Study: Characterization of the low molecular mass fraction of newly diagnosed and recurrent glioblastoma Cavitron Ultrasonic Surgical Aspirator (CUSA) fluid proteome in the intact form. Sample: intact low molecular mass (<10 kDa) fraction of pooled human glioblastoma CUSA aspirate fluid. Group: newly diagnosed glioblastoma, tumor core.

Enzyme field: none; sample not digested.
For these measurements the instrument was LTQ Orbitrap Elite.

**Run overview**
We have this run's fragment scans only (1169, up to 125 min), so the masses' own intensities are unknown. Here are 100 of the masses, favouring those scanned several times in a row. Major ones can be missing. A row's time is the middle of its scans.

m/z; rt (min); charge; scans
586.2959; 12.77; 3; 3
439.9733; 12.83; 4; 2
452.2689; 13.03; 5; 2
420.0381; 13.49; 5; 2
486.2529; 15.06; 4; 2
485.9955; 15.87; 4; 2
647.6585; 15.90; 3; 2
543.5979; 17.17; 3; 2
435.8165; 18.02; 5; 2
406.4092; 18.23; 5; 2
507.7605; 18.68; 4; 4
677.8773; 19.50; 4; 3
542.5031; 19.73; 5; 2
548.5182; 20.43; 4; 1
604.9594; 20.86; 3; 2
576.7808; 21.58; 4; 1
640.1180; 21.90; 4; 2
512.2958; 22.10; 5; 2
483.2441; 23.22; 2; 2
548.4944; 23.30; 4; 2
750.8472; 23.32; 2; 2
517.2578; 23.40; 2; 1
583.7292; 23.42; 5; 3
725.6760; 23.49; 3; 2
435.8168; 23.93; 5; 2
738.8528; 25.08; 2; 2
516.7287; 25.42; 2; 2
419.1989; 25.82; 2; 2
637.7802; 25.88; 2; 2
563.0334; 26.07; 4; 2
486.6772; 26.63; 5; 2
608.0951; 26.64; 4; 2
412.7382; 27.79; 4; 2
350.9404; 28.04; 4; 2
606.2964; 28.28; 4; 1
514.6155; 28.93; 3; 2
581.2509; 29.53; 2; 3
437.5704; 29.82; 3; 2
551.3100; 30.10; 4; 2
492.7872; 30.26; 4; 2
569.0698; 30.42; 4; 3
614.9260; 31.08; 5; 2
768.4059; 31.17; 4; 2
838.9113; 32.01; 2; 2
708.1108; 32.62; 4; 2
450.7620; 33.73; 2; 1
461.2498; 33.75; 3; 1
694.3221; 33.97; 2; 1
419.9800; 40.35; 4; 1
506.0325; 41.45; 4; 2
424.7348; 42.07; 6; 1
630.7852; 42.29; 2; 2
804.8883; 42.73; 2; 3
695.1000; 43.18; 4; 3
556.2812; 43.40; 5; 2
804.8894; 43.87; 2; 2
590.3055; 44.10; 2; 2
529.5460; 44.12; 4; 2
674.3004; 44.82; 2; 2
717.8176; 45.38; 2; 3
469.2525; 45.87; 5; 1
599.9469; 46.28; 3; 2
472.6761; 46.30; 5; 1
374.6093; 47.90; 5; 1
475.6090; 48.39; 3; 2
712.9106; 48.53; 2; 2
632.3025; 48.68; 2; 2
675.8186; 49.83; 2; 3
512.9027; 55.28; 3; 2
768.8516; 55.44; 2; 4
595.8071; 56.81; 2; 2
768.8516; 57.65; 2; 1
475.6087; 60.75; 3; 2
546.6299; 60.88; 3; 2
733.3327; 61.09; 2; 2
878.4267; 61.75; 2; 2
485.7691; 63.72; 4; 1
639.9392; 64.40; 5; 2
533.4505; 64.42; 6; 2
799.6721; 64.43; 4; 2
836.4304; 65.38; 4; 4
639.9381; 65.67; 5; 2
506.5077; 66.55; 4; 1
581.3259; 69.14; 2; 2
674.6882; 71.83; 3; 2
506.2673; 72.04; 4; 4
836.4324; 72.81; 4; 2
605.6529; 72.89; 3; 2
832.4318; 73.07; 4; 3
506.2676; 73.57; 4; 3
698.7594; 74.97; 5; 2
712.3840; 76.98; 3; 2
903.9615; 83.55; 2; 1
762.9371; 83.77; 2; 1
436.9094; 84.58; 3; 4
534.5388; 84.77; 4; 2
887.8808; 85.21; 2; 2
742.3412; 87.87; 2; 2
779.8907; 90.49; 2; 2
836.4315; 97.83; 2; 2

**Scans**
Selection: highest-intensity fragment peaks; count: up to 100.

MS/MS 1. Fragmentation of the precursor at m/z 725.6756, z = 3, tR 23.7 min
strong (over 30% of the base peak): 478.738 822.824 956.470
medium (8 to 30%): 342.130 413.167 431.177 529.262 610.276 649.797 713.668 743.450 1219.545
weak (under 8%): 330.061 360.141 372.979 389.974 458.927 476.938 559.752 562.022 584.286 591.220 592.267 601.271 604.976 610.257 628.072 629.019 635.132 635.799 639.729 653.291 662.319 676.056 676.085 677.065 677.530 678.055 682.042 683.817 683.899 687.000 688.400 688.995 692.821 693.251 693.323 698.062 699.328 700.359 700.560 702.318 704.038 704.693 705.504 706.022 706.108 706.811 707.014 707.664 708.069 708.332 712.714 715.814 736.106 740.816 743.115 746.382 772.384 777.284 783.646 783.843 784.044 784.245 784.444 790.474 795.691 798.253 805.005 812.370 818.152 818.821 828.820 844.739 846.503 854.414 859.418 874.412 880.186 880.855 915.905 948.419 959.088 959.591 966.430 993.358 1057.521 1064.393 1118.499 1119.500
Candidates, best first:
1. SSTSSPKAEDGATPSPSNETPK (confidence 0.90)
Protein: Myristoylated alanine-rich C-kinase substrate (MARCKS, P29966)
Peaks accounted for: {"478.738": "y9 2+", "529.262": "y10 2+", "559.752": "b12 2+", "584.286": "y12-H2O 2+", "601.271": "b13-H2O 2+", "610.276": "b13 2+", "649.797": "b14-H2O 2+", "702.318": "b15 2+", "706.811": "y14-NH3 2+", "772.384": "y7", "854.414": "y17-H2O 2+", "859.418": "y8", "915.905": "b19 2+", "956.470": "y9", "966.430": "b20 2+", "1057.521": "y10", "1118.499": "b12", "1119.500": "b12 isotope", "1219.545": "b13"}

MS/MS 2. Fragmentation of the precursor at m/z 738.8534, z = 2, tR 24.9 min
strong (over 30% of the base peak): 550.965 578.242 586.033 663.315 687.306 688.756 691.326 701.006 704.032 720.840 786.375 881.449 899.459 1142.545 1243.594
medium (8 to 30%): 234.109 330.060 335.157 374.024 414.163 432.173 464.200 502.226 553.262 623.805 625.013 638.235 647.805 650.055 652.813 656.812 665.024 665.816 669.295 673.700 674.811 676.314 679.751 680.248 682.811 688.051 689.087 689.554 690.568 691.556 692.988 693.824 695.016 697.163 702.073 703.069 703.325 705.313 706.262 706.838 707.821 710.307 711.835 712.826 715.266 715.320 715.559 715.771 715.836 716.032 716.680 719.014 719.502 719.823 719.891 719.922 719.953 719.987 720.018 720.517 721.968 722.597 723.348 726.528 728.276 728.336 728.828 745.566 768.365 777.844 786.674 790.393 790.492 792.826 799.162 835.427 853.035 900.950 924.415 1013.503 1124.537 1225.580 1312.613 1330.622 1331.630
Candidates, best first:
1. ETRDGQVINETSQ (confidence 0.99)
Protein: Vimentin (VIM, P08670)
Peaks accounted for: {"234.109": "y2", "335.157": "y3", "432.173": "internal-NETS", "464.200": "y4", "502.226": "b4", "578.242": "y5", "623.805": "y11 2+", "656.812": "b12-H2O 2+", "665.816": "b12 2+", "669.295": "b6-H2O", "687.306": "b6", "691.326": "y6", "768.365": "b7-H2O", "786.375": "b7", "790.393": "y7", "881.449": "b8-H2O", "899.459": "b8", "1013.503": "b9", "1124.537": "b10-H2O", "1142.545": "b10", "1225.580": "b11-H2O", "1243.594": "b11", "1312.613": "b12-H2O", "1330.622": "b12", "1331.630": "b12 isotope"}

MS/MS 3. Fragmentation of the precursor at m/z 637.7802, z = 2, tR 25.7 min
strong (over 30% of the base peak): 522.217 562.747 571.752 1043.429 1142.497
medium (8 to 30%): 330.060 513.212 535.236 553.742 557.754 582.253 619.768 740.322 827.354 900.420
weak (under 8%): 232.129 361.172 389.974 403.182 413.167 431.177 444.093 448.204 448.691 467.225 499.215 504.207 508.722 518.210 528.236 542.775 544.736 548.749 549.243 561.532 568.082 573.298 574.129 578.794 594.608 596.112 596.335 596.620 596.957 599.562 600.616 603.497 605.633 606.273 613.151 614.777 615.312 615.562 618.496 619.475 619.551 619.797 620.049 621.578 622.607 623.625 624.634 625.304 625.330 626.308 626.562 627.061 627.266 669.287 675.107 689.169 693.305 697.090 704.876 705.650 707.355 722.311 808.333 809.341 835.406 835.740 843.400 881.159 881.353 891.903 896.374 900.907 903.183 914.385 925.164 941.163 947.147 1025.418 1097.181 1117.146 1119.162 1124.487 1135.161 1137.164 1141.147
Candidates, best first:
1. SHELDSASSEVN (confidence 0.99)
Protein: Osteopontin (SPP1, P10451)
Peaks accounted for: {"232.129": "y2", "361.172": "y3", "403.182": "internal-SSEV", "431.177": "y4-NH3", "448.204": "y4", "448.691": "b9-H2O 2+", "467.225": "b4", "513.212": "b10-H2O 2+", "518.210": "y5-NH3", "522.217": "b10 2+", "535.236": "y5", "562.747": "b11-H2O 2+", "571.752": "b11 2+", "582.253": "b5", "606.273": "y6", "669.287": "b6", "693.305": "y7", "722.311": "b7-H2O", "740.322": "b7", "808.333": "y8", "809.341": "b8-H2O", "827.354": "b8", "896.374": "b9-H2O", "914.385": "b9", "1025.418": "b10-H2O", "1043.429": "b10", "1124.487": "b11-H2O", "1142.497": "b11"}

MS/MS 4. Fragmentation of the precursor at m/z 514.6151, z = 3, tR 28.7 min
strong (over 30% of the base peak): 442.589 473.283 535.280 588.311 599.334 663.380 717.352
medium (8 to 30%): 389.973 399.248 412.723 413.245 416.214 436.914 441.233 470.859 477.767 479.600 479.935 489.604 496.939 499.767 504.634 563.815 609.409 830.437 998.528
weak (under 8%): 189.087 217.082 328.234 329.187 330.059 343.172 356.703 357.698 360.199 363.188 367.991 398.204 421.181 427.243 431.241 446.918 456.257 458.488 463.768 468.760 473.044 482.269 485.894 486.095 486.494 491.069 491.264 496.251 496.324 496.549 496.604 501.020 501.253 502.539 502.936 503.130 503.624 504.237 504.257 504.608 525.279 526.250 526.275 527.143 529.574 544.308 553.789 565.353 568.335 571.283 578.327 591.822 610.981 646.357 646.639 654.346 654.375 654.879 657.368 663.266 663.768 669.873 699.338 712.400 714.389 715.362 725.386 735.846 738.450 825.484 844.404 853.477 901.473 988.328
Candidates, best first:
1. SEKAKPALEDLRQG (confidence 0.99)
Protein: Apolipoprotein A-I (APOA1, P02647)
Peaks accounted for: {"189.087": "a2", "217.082": "b2", "328.234": "internal-KAK", "343.172": "y3-NH3", "356.703": "b7 2+", "360.199": "y3", "398.204": "b4-H2O", "413.245": "b8 2+", "416.214": "b4", "442.589": "y12 3+", "456.257": "y4-NH3", "468.760": "b9-H2O 2+", "473.283": "y4", "477.767": "b9 2+", "499.767": "y9 2+", "526.250": "internal-PALED", "526.275": "b10-H2O 2+", "535.280": "b10 2+", "544.308": "b5", "563.815": "y10 2+", "571.283": "y5-NH3", "588.311": "y5", "591.822": "b11 2+", "599.334": "y11 2+", "654.375": "y12-H2O 2+", "654.879": "y12-H2O 2+ isotope", "663.380": "y12 2+", "669.873": "b12 2+", "699.338": "y6-H2O", "712.400": "b7", "717.352": "y6", "725.386": "b13-NH3 2+", "825.484": "b8", "830.437": "y7", "901.473": "y8", "998.528": "y9"}

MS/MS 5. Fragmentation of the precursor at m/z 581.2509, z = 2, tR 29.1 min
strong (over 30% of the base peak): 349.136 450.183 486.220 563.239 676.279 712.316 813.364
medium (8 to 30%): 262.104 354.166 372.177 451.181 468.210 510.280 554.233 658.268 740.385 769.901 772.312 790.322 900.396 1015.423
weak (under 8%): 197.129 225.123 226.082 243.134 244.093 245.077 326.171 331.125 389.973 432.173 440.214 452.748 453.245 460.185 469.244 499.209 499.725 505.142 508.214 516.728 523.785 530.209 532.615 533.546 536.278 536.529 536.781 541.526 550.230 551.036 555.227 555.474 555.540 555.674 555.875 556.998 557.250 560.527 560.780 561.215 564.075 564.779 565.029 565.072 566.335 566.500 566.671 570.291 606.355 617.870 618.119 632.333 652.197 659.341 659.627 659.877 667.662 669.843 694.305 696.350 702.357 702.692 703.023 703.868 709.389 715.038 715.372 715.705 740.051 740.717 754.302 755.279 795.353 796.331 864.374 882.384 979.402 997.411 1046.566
Candidates, best first:
1. EIENPETSDQ (confidence 0.99)
Protein: Glycophorin-A (GYPA, P02724)
Peaks accounted for: {"225.123": "b2-H2O", "243.134": "b2", "244.093": "y2-H2O", "245.077": "y2-NH3", "262.104": "y2", "331.125": "y3-H2O", "349.136": "y3", "354.166": "b3-H2O", "372.177": "b3", "432.173": "y4-H2O", "450.183": "y4", "468.210": "b4-H2O", "486.220": "b4", "530.209": "internal-PETSD", "561.215": "y5-H2O", "658.268": "y6-H2O", "676.279": "y6", "694.305": "b6-H2O", "712.316": "b6", "772.312": "y7-H2O", "790.322": "y7", "795.353": "b7-H2O", "796.331": "b7-NH3", "813.364": "b7", "882.384": "b8-H2O", "900.396": "b8", "997.411": "b9-H2O", "1015.423": "b9"}

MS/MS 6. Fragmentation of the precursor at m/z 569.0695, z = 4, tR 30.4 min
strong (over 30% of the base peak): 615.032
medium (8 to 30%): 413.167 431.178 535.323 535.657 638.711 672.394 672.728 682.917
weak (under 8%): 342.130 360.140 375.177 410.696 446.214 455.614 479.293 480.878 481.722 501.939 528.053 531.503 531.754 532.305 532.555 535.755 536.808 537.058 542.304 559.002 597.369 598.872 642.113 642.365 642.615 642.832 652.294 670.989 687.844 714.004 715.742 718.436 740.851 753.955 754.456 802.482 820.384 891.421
Candidates, best first:
1. [+42.0106]-SETAPAAPAAPAPAEKTPVKKKA (confidence 0.90)
Protein: Histone H1.4 (H1-4, P10412)
Peaks accounted for: {"342.130": "b3-H2O", "360.140": "b3", "413.167": "b4-H2O", "431.178": "b4", "455.614": "y13 3+", "479.293": "y14 3+", "535.323": "y16 3+", "535.657": "y16 3+ isotope", "536.808": "y22 4+", "537.058": "y22 4+ isotope", "559.002": "y17 3+", "598.872": "y11 2+", "615.032": "y19 3+", "638.711": "y20 3+", "652.294": "b7-H2O", "672.394": "y21 3+", "672.728": "y21 3+ isotope", "682.917": "y13 2+", "718.436": "y14 2+", "753.955": "y15 2+", "754.456": "y15 2+ isotope", "802.482": "y16 2+", "820.384": "b9-H2O", "891.421": "b10-H2O"}

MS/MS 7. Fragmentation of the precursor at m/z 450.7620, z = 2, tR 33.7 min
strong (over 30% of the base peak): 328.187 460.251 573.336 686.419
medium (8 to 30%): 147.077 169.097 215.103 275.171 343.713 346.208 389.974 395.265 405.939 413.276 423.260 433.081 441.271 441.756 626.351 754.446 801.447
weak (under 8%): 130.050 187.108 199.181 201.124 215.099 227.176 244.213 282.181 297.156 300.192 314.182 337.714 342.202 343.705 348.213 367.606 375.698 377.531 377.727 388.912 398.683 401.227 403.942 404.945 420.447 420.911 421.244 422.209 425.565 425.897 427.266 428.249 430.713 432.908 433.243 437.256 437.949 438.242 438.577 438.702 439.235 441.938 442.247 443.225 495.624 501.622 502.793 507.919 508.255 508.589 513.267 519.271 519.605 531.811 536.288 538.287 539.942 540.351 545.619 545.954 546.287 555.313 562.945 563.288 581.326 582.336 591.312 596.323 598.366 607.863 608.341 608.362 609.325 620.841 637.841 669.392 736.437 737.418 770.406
Candidates, best first:
1. VDIINAKQ (confidence 0.99)
Protein: Triosephosphate isomerase (TPI1, P60174)
Peaks accounted for: {"130.050": "y1-NH3", "147.077": "y1", "187.108": "a2", "199.181": "internal-II-CO", "215.103": "b2", "227.176": "internal-II", "275.171": "y2", "300.192": "a3", "314.182": "internal-NAK", "328.187": "b3", "342.202": "internal-DII", "343.713": "y6 2+", "346.208": "y3", "377.727": "b7 2+", "401.227": "y7 2+", "413.276": "a4", "423.260": "b4-H2O", "427.266": "internal-INAK", "441.271": "b4", "441.756": "precursor-H2O 2+", "442.247": "precursor-NH3 2+", "443.225": "y4-NH3", "460.251": "y4", "538.287": "b5-NH3", "555.313": "b5", "573.336": "y5", "608.341": "b6-H2O", "609.325": "b6-NH3", "626.351": "b6", "669.392": "y6-NH3", "686.419": "y6", "736.437": "b7-H2O", "737.418": "b7-NH3", "754.446": "b7", "801.447": "y7"}

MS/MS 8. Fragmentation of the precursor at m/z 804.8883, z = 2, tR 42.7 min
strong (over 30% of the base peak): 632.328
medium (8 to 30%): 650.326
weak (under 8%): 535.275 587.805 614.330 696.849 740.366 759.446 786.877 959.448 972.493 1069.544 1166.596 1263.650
Candidates, best first:
1. [+42.0106]-SSEPPPPPQPPTHQA (confidence 0.99)
Protein: Calcium-regulated heat-stable protein 1 (CARHSP1, Q9Y2V2)
Peaks accounted for: {"535.275": "y10 2+", "614.330": "internal-PPPPPQ", "632.328": "y12 2+", "650.326": "y6", "696.849": "y13 2+", "740.366": "y14 2+", "959.448": "b9", "972.493": "y9", "1069.544": "y10", "1166.596": "y11", "1263.650": "y12"}

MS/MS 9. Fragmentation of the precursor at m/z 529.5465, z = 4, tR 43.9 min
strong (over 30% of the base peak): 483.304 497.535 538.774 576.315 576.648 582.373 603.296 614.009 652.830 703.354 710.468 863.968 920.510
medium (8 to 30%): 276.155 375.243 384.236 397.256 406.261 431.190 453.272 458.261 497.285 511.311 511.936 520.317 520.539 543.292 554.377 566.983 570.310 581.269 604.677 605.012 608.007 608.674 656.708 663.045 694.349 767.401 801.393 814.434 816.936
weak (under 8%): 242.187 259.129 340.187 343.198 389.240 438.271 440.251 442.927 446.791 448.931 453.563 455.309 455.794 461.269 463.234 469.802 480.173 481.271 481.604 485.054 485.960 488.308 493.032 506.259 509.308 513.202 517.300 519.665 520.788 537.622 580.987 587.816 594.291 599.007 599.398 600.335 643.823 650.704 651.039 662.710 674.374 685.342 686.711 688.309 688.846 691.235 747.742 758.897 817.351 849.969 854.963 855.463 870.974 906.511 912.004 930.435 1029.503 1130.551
Candidates, best first:
1. RNIVVKTVEMRDGEVIKE (confidence 0.99)
Protein: Glial fibrillary acidic protein (GFAP, P14136)
Peaks accounted for: {"242.187": "internal-IK", "259.129": "y2-NH3", "276.155": "y2", "384.236": "b3", "389.240": "y3", "397.256": "b7-H2O 2+", "406.261": "b7 2+", "442.927": "b11 3+", "446.791": "b8-H2O 2+", "455.309": "a4", "455.794": "b8 2+", "458.261": "internal-KTVE", "481.271": "b12 3+", "481.604": "b12 3+ isotope", "483.304": "b4", "488.308": "y4", "511.311": "b9-H2O 2+", "511.936": "y13 3+", "520.317": "b9 2+", "538.774": "y9 2+", "543.292": "b14 3+", "554.377": "a5", "576.315": "b15 3+", "576.648": "b15 3+ isotope", "582.373": "b5", "594.291": "y10-H2O 2+", "603.296": "y10 2+", "614.009": "b16 3+", "643.823": "y11-H2O 2+", "652.830": "y11 2+", "656.708": "b17 3+", "674.374": "y6", "694.349": "y12-H2O 2+", "703.354": "y12 2+", "710.468": "b6", "767.401": "y13 2+", "814.434": "b14 2+", "816.936": "y14 2+", "854.963": "b15-H2O 2+", "855.463": "b15-H2O 2+ isotope", "863.968": "b15 2+", "912.004": "b16-NH3 2+", "920.510": "b16 2+"}

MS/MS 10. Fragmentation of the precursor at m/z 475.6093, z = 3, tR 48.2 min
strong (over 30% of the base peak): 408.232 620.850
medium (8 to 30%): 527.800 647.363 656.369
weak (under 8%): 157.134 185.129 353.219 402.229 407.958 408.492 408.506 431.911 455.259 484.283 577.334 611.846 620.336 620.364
Candidates, best first:
1. LASVSTVLTSKYR (confidence 0.90)
Protein: Hemoglobin subunit alpha (HBA1, P69905) (or a close relative)
Peaks accounted for: {"157.134": "a2", "185.129": "b2", "353.219": "b4-H2O", "484.283": "y8 2+", "527.800": "y9 2+", "577.334": "y10 2+", "611.846": "y11-H2O 2+", "620.850": "y11 2+", "647.363": "y12-H2O 2+", "656.369": "y12 2+"}

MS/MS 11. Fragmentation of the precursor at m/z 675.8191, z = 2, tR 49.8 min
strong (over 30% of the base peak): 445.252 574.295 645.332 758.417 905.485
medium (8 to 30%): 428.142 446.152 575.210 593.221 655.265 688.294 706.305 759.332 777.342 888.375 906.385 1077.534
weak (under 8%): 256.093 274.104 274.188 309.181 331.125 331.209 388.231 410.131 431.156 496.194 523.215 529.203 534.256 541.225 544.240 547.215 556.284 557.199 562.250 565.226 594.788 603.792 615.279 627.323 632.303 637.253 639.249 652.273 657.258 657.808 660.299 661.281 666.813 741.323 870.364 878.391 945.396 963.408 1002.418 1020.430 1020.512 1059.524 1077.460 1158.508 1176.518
Candidates, best first:
1. SGEGDFLAEGGGVR (confidence 0.99)
Protein: Fibrinogen alpha chain (FGA, P02671)
Peaks accounted for: {"256.093": "b3-H2O", "274.104": "b3", "274.188": "y2", "331.125": "b4", "331.209": "y3", "388.231": "y4", "428.142": "b5-H2O", "445.252": "y5", "446.152": "b5", "556.284": "y6-H2O", "565.226": "a6", "574.295": "y6", "575.210": "b6-H2O", "593.221": "b6", "594.788": "y12-H2O 2+", "603.792": "y12 2+", "627.323": "y7-H2O", "632.303": "y13 2+", "645.332": "y7", "666.813": "precursor-H2O 2+", "688.294": "b7-H2O", "706.305": "b7", "758.417": "y8", "759.332": "b8-H2O", "777.342": "b8", "878.391": "a9", "888.375": "b9-H2O", "905.485": "y9", "906.385": "b9", "945.396": "b10-H2O", "963.408": "b10", "1002.418": "b11-H2O", "1020.430": "b11", "1020.512": "y10", "1059.524": "y11-H2O", "1077.534": "y11", "1158.508": "b13-H2O", "1176.518": "b13"}

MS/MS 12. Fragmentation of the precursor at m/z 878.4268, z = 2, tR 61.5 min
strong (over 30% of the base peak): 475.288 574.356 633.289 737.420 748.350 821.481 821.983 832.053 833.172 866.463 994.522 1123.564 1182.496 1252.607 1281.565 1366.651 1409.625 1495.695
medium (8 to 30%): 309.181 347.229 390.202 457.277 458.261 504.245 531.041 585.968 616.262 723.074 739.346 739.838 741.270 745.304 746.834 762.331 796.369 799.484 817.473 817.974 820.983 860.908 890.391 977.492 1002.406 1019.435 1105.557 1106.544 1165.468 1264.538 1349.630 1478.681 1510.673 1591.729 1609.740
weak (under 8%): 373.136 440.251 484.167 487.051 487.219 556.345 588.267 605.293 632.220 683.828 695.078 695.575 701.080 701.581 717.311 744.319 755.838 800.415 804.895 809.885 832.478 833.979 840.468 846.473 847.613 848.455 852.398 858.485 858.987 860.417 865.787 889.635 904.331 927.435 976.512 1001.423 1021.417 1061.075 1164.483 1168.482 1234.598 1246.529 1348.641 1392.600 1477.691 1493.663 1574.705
Candidates, best first:
1. FIENEEQEYVQTVK (confidence 0.99)
Protein: Annexin A1 (ANXA1, P04083)
Peaks accounted for: {"347.229": "y3", "373.136": "internal-ENE", "390.202": "b3", "457.277": "y4-H2O", "458.261": "y4-NH3", "475.288": "y4", "487.219": "b4-NH3", "504.245": "b4", "556.345": "y5-H2O", "574.356": "y5", "605.293": "a5", "616.262": "b5-NH3", "633.289": "b5", "683.828": "y11 2+", "737.420": "y6", "739.346": "y12-H2O 2+", "739.838": "y12-NH3 2+", "744.319": "b6-H2O", "745.304": "b6-NH3", "748.350": "y12 2+", "762.331": "b6", "804.895": "y13 2+", "848.455": "y7-H2O", "866.463": "y7", "890.391": "b7", "976.512": "y8-H2O", "977.492": "y8-NH3", "994.522": "y8", "1001.423": "b8-H2O", "1002.406": "b8-NH3", "1019.435": "b8", "1105.557": "y9-H2O", "1106.544": "y9-NH3", "1123.564": "y9", "1164.483": "b9-H2O", "1165.468": "b9-NH3", "1182.496": "b9", "1234.598": "y10-H2O", "1252.607": "y10", "1264.538": "b10-NH3", "1281.565": "b10", "1348.641": "y11-H2O", "1349.630": "y11-NH3", "1366.651": "y11", "1392.600": "b11-NH3", "1409.625": "b11", "1477.691": "y12-H2O", "1495.695": "y12", "1510.673": "b12", "1591.729": "b13-H2O", "1609.740": "b13"}

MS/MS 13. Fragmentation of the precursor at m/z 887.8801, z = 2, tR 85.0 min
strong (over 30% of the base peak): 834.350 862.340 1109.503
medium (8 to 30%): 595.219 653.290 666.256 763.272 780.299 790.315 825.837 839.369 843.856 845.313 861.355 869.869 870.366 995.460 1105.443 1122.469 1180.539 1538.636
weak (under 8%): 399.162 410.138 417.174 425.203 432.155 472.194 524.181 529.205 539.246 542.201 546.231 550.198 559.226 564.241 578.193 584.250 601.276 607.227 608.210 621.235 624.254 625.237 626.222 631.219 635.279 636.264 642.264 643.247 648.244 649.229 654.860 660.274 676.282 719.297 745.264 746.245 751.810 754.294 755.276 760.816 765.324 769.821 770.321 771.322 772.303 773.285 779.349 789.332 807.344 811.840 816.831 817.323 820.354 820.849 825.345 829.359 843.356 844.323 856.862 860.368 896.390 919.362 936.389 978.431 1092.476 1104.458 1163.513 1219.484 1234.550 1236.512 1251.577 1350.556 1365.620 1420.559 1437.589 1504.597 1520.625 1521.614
Candidates, best first:
1. YDMNAANVGWNNSTFA (confidence 0.99)
Protein: Macrophage migration inhibitory factor (MIF, P14174)
Peaks accounted for: {"410.138": "b3", "417.174": "internal-NNST", "425.203": "y4", "432.155": "internal-DMNA", "472.194": "internal-GWNN", "524.181": "b4", "539.246": "y5", "578.193": "b5-NH3", "595.219": "b5", "635.279": "y6-H2O", "636.264": "y6-NH3", "648.244": "b6-H2O", "649.229": "b6-NH3", "653.290": "y6", "666.256": "b6", "763.272": "b7-NH3", "780.299": "b7", "839.369": "y7", "861.355": "b8-H2O", "862.340": "b8-NH3", "896.390": "y8", "919.362": "b9-NH3", "936.389": "b9", "978.431": "y9-NH3", "995.460": "y9", "1092.476": "y10-NH3", "1104.458": "b10-H2O", "1105.443": "b10-NH3", "1109.503": "y10", "1122.469": "b10", "1163.513": "y11-NH3", "1180.539": "y11", "1219.484": "b11-NH3", "1234.550": "y12-NH3", "1236.512": "b11", "1251.577": "y12", "1350.556": "b12", "1365.620": "y13", "1420.559": "b13-NH3", "1437.589": "b13", "1520.625": "b14-H2O", "1521.614": "b14-NH3", "1538.636": "b14"}

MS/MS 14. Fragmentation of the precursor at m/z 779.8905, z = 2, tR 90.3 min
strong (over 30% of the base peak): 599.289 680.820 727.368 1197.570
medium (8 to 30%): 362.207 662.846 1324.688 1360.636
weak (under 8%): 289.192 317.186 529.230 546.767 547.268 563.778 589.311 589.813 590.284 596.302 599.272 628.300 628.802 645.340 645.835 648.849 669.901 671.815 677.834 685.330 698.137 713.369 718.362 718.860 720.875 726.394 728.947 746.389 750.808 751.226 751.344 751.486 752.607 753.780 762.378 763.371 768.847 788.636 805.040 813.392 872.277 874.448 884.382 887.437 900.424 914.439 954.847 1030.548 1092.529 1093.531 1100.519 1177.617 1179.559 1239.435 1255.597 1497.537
Candidates, best first:
1. VVYPWTQRFFES (confidence 0.99)
Protein: Hemoglobin subunit beta (HBB, P68871) (or a close relative)
Peaks accounted for: {"362.207": "b3", "529.230": "y4", "589.311": "b9 2+", "589.813": "b9 2+ isotope", "590.284": "y9-H2O 2+", "599.289": "y9 2+", "645.340": "b5", "662.846": "b10 2+", "671.815": "y10-H2O 2+", "680.820": "y10 2+", "685.330": "y5", "718.362": "b11-H2O 2+", "718.860": "b11-NH3 2+", "727.368": "b11 2+", "746.389": "b6", "813.392": "y6", "874.448": "b7", "914.439": "y7", "1030.548": "b8", "1100.519": "y8", "1177.617": "b9", "1179.559": "y9-H2O", "1197.570": "y9", "1324.688": "b10", "1360.636": "y10"}

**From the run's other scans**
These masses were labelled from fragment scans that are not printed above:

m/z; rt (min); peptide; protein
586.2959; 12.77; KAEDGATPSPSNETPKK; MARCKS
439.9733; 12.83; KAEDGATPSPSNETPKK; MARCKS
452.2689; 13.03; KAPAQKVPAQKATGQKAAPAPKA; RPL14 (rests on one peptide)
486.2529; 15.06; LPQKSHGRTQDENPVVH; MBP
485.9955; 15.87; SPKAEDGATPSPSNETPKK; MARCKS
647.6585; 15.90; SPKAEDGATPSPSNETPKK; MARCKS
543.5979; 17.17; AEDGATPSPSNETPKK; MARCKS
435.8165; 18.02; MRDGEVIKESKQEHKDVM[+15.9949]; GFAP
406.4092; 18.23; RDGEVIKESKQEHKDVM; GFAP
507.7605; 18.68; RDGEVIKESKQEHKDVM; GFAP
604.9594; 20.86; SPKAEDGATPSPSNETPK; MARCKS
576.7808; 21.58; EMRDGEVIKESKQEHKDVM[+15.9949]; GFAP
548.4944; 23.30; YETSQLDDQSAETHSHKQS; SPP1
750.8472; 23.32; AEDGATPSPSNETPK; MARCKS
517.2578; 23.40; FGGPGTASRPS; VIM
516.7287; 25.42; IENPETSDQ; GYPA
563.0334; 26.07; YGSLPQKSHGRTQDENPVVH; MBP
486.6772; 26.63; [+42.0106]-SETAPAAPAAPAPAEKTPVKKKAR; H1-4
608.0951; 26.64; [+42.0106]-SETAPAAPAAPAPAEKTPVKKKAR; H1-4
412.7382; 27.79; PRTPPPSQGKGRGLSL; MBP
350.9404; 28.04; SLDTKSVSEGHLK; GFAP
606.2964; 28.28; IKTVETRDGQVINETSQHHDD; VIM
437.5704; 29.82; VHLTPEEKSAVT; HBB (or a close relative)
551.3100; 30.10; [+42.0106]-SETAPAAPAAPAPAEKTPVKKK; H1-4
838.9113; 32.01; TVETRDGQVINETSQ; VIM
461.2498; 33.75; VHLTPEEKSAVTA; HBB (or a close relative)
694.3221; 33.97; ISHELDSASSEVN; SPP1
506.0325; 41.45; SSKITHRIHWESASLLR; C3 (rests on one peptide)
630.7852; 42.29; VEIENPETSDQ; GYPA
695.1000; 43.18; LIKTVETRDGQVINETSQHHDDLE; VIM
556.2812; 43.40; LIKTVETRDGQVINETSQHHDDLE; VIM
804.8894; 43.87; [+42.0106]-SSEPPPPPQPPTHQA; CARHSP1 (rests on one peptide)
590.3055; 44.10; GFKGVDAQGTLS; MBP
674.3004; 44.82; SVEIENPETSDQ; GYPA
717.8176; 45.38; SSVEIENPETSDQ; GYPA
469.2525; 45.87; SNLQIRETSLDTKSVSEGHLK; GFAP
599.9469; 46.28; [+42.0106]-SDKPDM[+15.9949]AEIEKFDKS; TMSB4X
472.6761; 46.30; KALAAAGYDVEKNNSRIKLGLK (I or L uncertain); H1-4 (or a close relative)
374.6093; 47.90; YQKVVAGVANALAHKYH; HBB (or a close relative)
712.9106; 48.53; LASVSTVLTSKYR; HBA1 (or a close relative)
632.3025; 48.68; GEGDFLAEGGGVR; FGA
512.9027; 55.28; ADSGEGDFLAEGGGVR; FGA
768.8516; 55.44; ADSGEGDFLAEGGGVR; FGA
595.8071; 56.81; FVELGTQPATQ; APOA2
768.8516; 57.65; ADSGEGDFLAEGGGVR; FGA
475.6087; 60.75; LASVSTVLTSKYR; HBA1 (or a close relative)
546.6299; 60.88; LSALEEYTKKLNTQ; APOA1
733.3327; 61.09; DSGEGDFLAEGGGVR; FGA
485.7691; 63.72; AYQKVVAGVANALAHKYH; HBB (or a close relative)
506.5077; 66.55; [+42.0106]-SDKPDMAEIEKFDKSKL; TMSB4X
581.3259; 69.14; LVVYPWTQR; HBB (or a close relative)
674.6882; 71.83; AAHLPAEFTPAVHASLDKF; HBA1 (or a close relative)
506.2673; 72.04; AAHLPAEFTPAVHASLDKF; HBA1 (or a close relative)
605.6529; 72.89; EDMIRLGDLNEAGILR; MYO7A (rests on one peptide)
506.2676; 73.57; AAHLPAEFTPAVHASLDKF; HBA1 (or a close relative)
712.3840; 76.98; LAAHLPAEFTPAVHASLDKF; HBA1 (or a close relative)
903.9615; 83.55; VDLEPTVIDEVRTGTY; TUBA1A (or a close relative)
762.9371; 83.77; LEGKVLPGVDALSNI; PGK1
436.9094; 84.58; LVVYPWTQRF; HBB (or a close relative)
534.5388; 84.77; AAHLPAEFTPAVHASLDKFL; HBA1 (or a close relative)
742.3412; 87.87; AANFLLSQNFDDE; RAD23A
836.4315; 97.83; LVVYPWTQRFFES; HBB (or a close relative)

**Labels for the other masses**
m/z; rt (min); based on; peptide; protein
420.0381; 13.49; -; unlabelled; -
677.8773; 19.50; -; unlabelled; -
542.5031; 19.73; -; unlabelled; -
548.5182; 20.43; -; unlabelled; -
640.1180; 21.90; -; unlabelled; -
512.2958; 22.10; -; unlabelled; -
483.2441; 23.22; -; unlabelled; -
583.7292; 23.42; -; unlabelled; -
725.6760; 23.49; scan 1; SSTSSPKAEDGATPSPSNETPK; MARCKS
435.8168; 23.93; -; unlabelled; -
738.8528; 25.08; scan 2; ETRDGQVINETSQ; VIM
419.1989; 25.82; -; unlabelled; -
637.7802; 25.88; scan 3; SHELDSASSEVN; SPP1
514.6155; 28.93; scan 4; SEKAKPALEDLRQG; APOA1
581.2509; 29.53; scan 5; EIENPETSDQ; GYPA
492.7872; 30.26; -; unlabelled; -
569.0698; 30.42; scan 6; [+42.0106]-SETAPAAPAAPAPAEKTPVKKKA; H1-4
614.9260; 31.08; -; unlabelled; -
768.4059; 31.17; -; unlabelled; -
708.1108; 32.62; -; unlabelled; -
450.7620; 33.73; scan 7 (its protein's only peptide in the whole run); VDIINAKQ; TPI1 (rests on one peptide)
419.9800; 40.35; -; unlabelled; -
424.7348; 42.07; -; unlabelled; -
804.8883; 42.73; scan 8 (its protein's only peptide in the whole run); [+42.0106]-SSEPPPPPQPPTHQA; CARHSP1 (rests on one peptide)
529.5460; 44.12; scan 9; RNIVVKTVEMRDGEVIKE; GFAP
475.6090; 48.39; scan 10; LASVSTVLTSKYR; HBA1 (or a close relative)
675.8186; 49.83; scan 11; SGEGDFLAEGGGVR; FGA
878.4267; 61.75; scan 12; FIENEEQEYVQTVK; ANXA1
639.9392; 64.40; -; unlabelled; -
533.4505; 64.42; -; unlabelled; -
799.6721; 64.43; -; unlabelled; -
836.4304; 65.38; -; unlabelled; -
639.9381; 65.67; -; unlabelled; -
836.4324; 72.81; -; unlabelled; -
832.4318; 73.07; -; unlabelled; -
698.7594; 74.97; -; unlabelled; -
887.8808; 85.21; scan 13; YDMNAANVGWNNSTFA; MIF
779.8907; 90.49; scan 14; VVYPWTQRFFES; HBB (or a close relative)

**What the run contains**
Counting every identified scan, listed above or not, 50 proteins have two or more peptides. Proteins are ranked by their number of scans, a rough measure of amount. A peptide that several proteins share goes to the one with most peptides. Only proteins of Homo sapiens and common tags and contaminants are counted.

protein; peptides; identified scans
Hemoglobin subunit beta (HBB, P68871); 33; 306
Glial fibrillary acidic protein (GFAP, P14136); 28; 89
Hemoglobin subunit alpha (HBA1, P69905); 36; 62
Histone H1.4 (H1-4, P10412); 33; 47
Myelin basic protein (MBP, P02686); 36; 46
Vimentin (VIM, P08670); 25; 39
Fibrinogen alpha chain (FGA, P02671); 16; 27
Myristoylated alanine-rich C-kinase substrate (MARCKS, P29966); 13; 24
Actin, cytoplasmic 1 (ACTB, P60709); 18; 18
Glyceraldehyde-3-phosphate dehydrogenase (GAPDH, P04406); 17; 17
Thymosin beta-4 (TMSB4X, P62328); 12; 17
Tubulin alpha-1A chain (TUBA1A, Q71U36) (or a close relative); 13; 14
Glycophorin-A (GYPA, P02724); 5; 12
Annexin A1 (ANXA1, P04083); 8; 11
Non-histone chromosomal protein HMG-17 (HMGN2, P05204); 5; 9
Tubulin beta-2A chain (TUBB2A, Q13885) (or a close relative); 8; 8
Osteopontin (SPP1, P10451); 6; 8
Macrophage migration inhibitory factor (MIF, P14174); 5; 8
Histone H1.5 (H1-5, P16401); 6; 7
Apolipoprotein A-I (APOA1, P02647); 5; 7
Dihydropyrimidinase-related protein 2 (DPYSL2, Q16555); 4; 6
Apolipoprotein C-III (APOC3, P02656); 5; 5
Heterogeneous nuclear ribonucleoproteins A2/B1 (HNRNPA2B1, P22626); 5; 5
Stathmin (STMN1, P16949); 4; 4
Albumin (ALB, P02768); 3; 4
Flavin reductase (NADPH) (BLVRB, P30043); 3; 4
Excitatory amino acid transporter 1 (SLC1A3, P43003); 3; 4
Histone H1.2 (H1-2, P16403); 3; 4
Aquaporin-4 (AQP4, P55087); 3; 3
Neuromodulin (GAP43, P17677); 3; 3
Thymosin beta-10 (TMSB10, P63313); 3; 3
Apolipoprotein A-II (APOA2, P02652); 2; 3
Elongation factor 1-alpha 1 (EEF1A1, P68104) (or a close relative); 2; 3
UV excision repair protein RAD23 homolog A (RAD23A, P54725); 2; 3
Transthyretin (TTR, P02766); 2; 3
Microtubule-associated protein 4 (MAP4, P27816); 2; 3
Parkinson disease protein 7 (PARK7, Q99497); 2; 3
Actin, cytoplasmic 2 (ACTG1, P63261); 2; 2
Cdc42 effector protein 4 (CDC42EP4, Q9H3Q1); 2; 2
Phosphoglycerate kinase 1 (PGK1, P00558); 2; 2
Large ribosomal subunit protein eL6 (RPL6, Q02878); 2; 2
Tubulin beta-4A chain (TUBB4A, P04350) (or a close relative); 2; 2
Histone H1.0 (H1-0, P07305); 2; 2
Histone H2B type 1-H (H2BC9, Q93079) (or a close relative); 2; 2
Large ribosomal subunit protein eL19 (RPL19, P84098); 2; 2
Alpha-crystallin B chain (CRYAB, P02511); 2; 2
Glycophorin-C (GYPC, P04921); 2; 2
CD44 antigen (CD44, P16070); 2; 2
Ankyrin-1 (ANK1, P16157); 2; 2
Pyruvate kinase PKM (PKM, P14618); 2; 2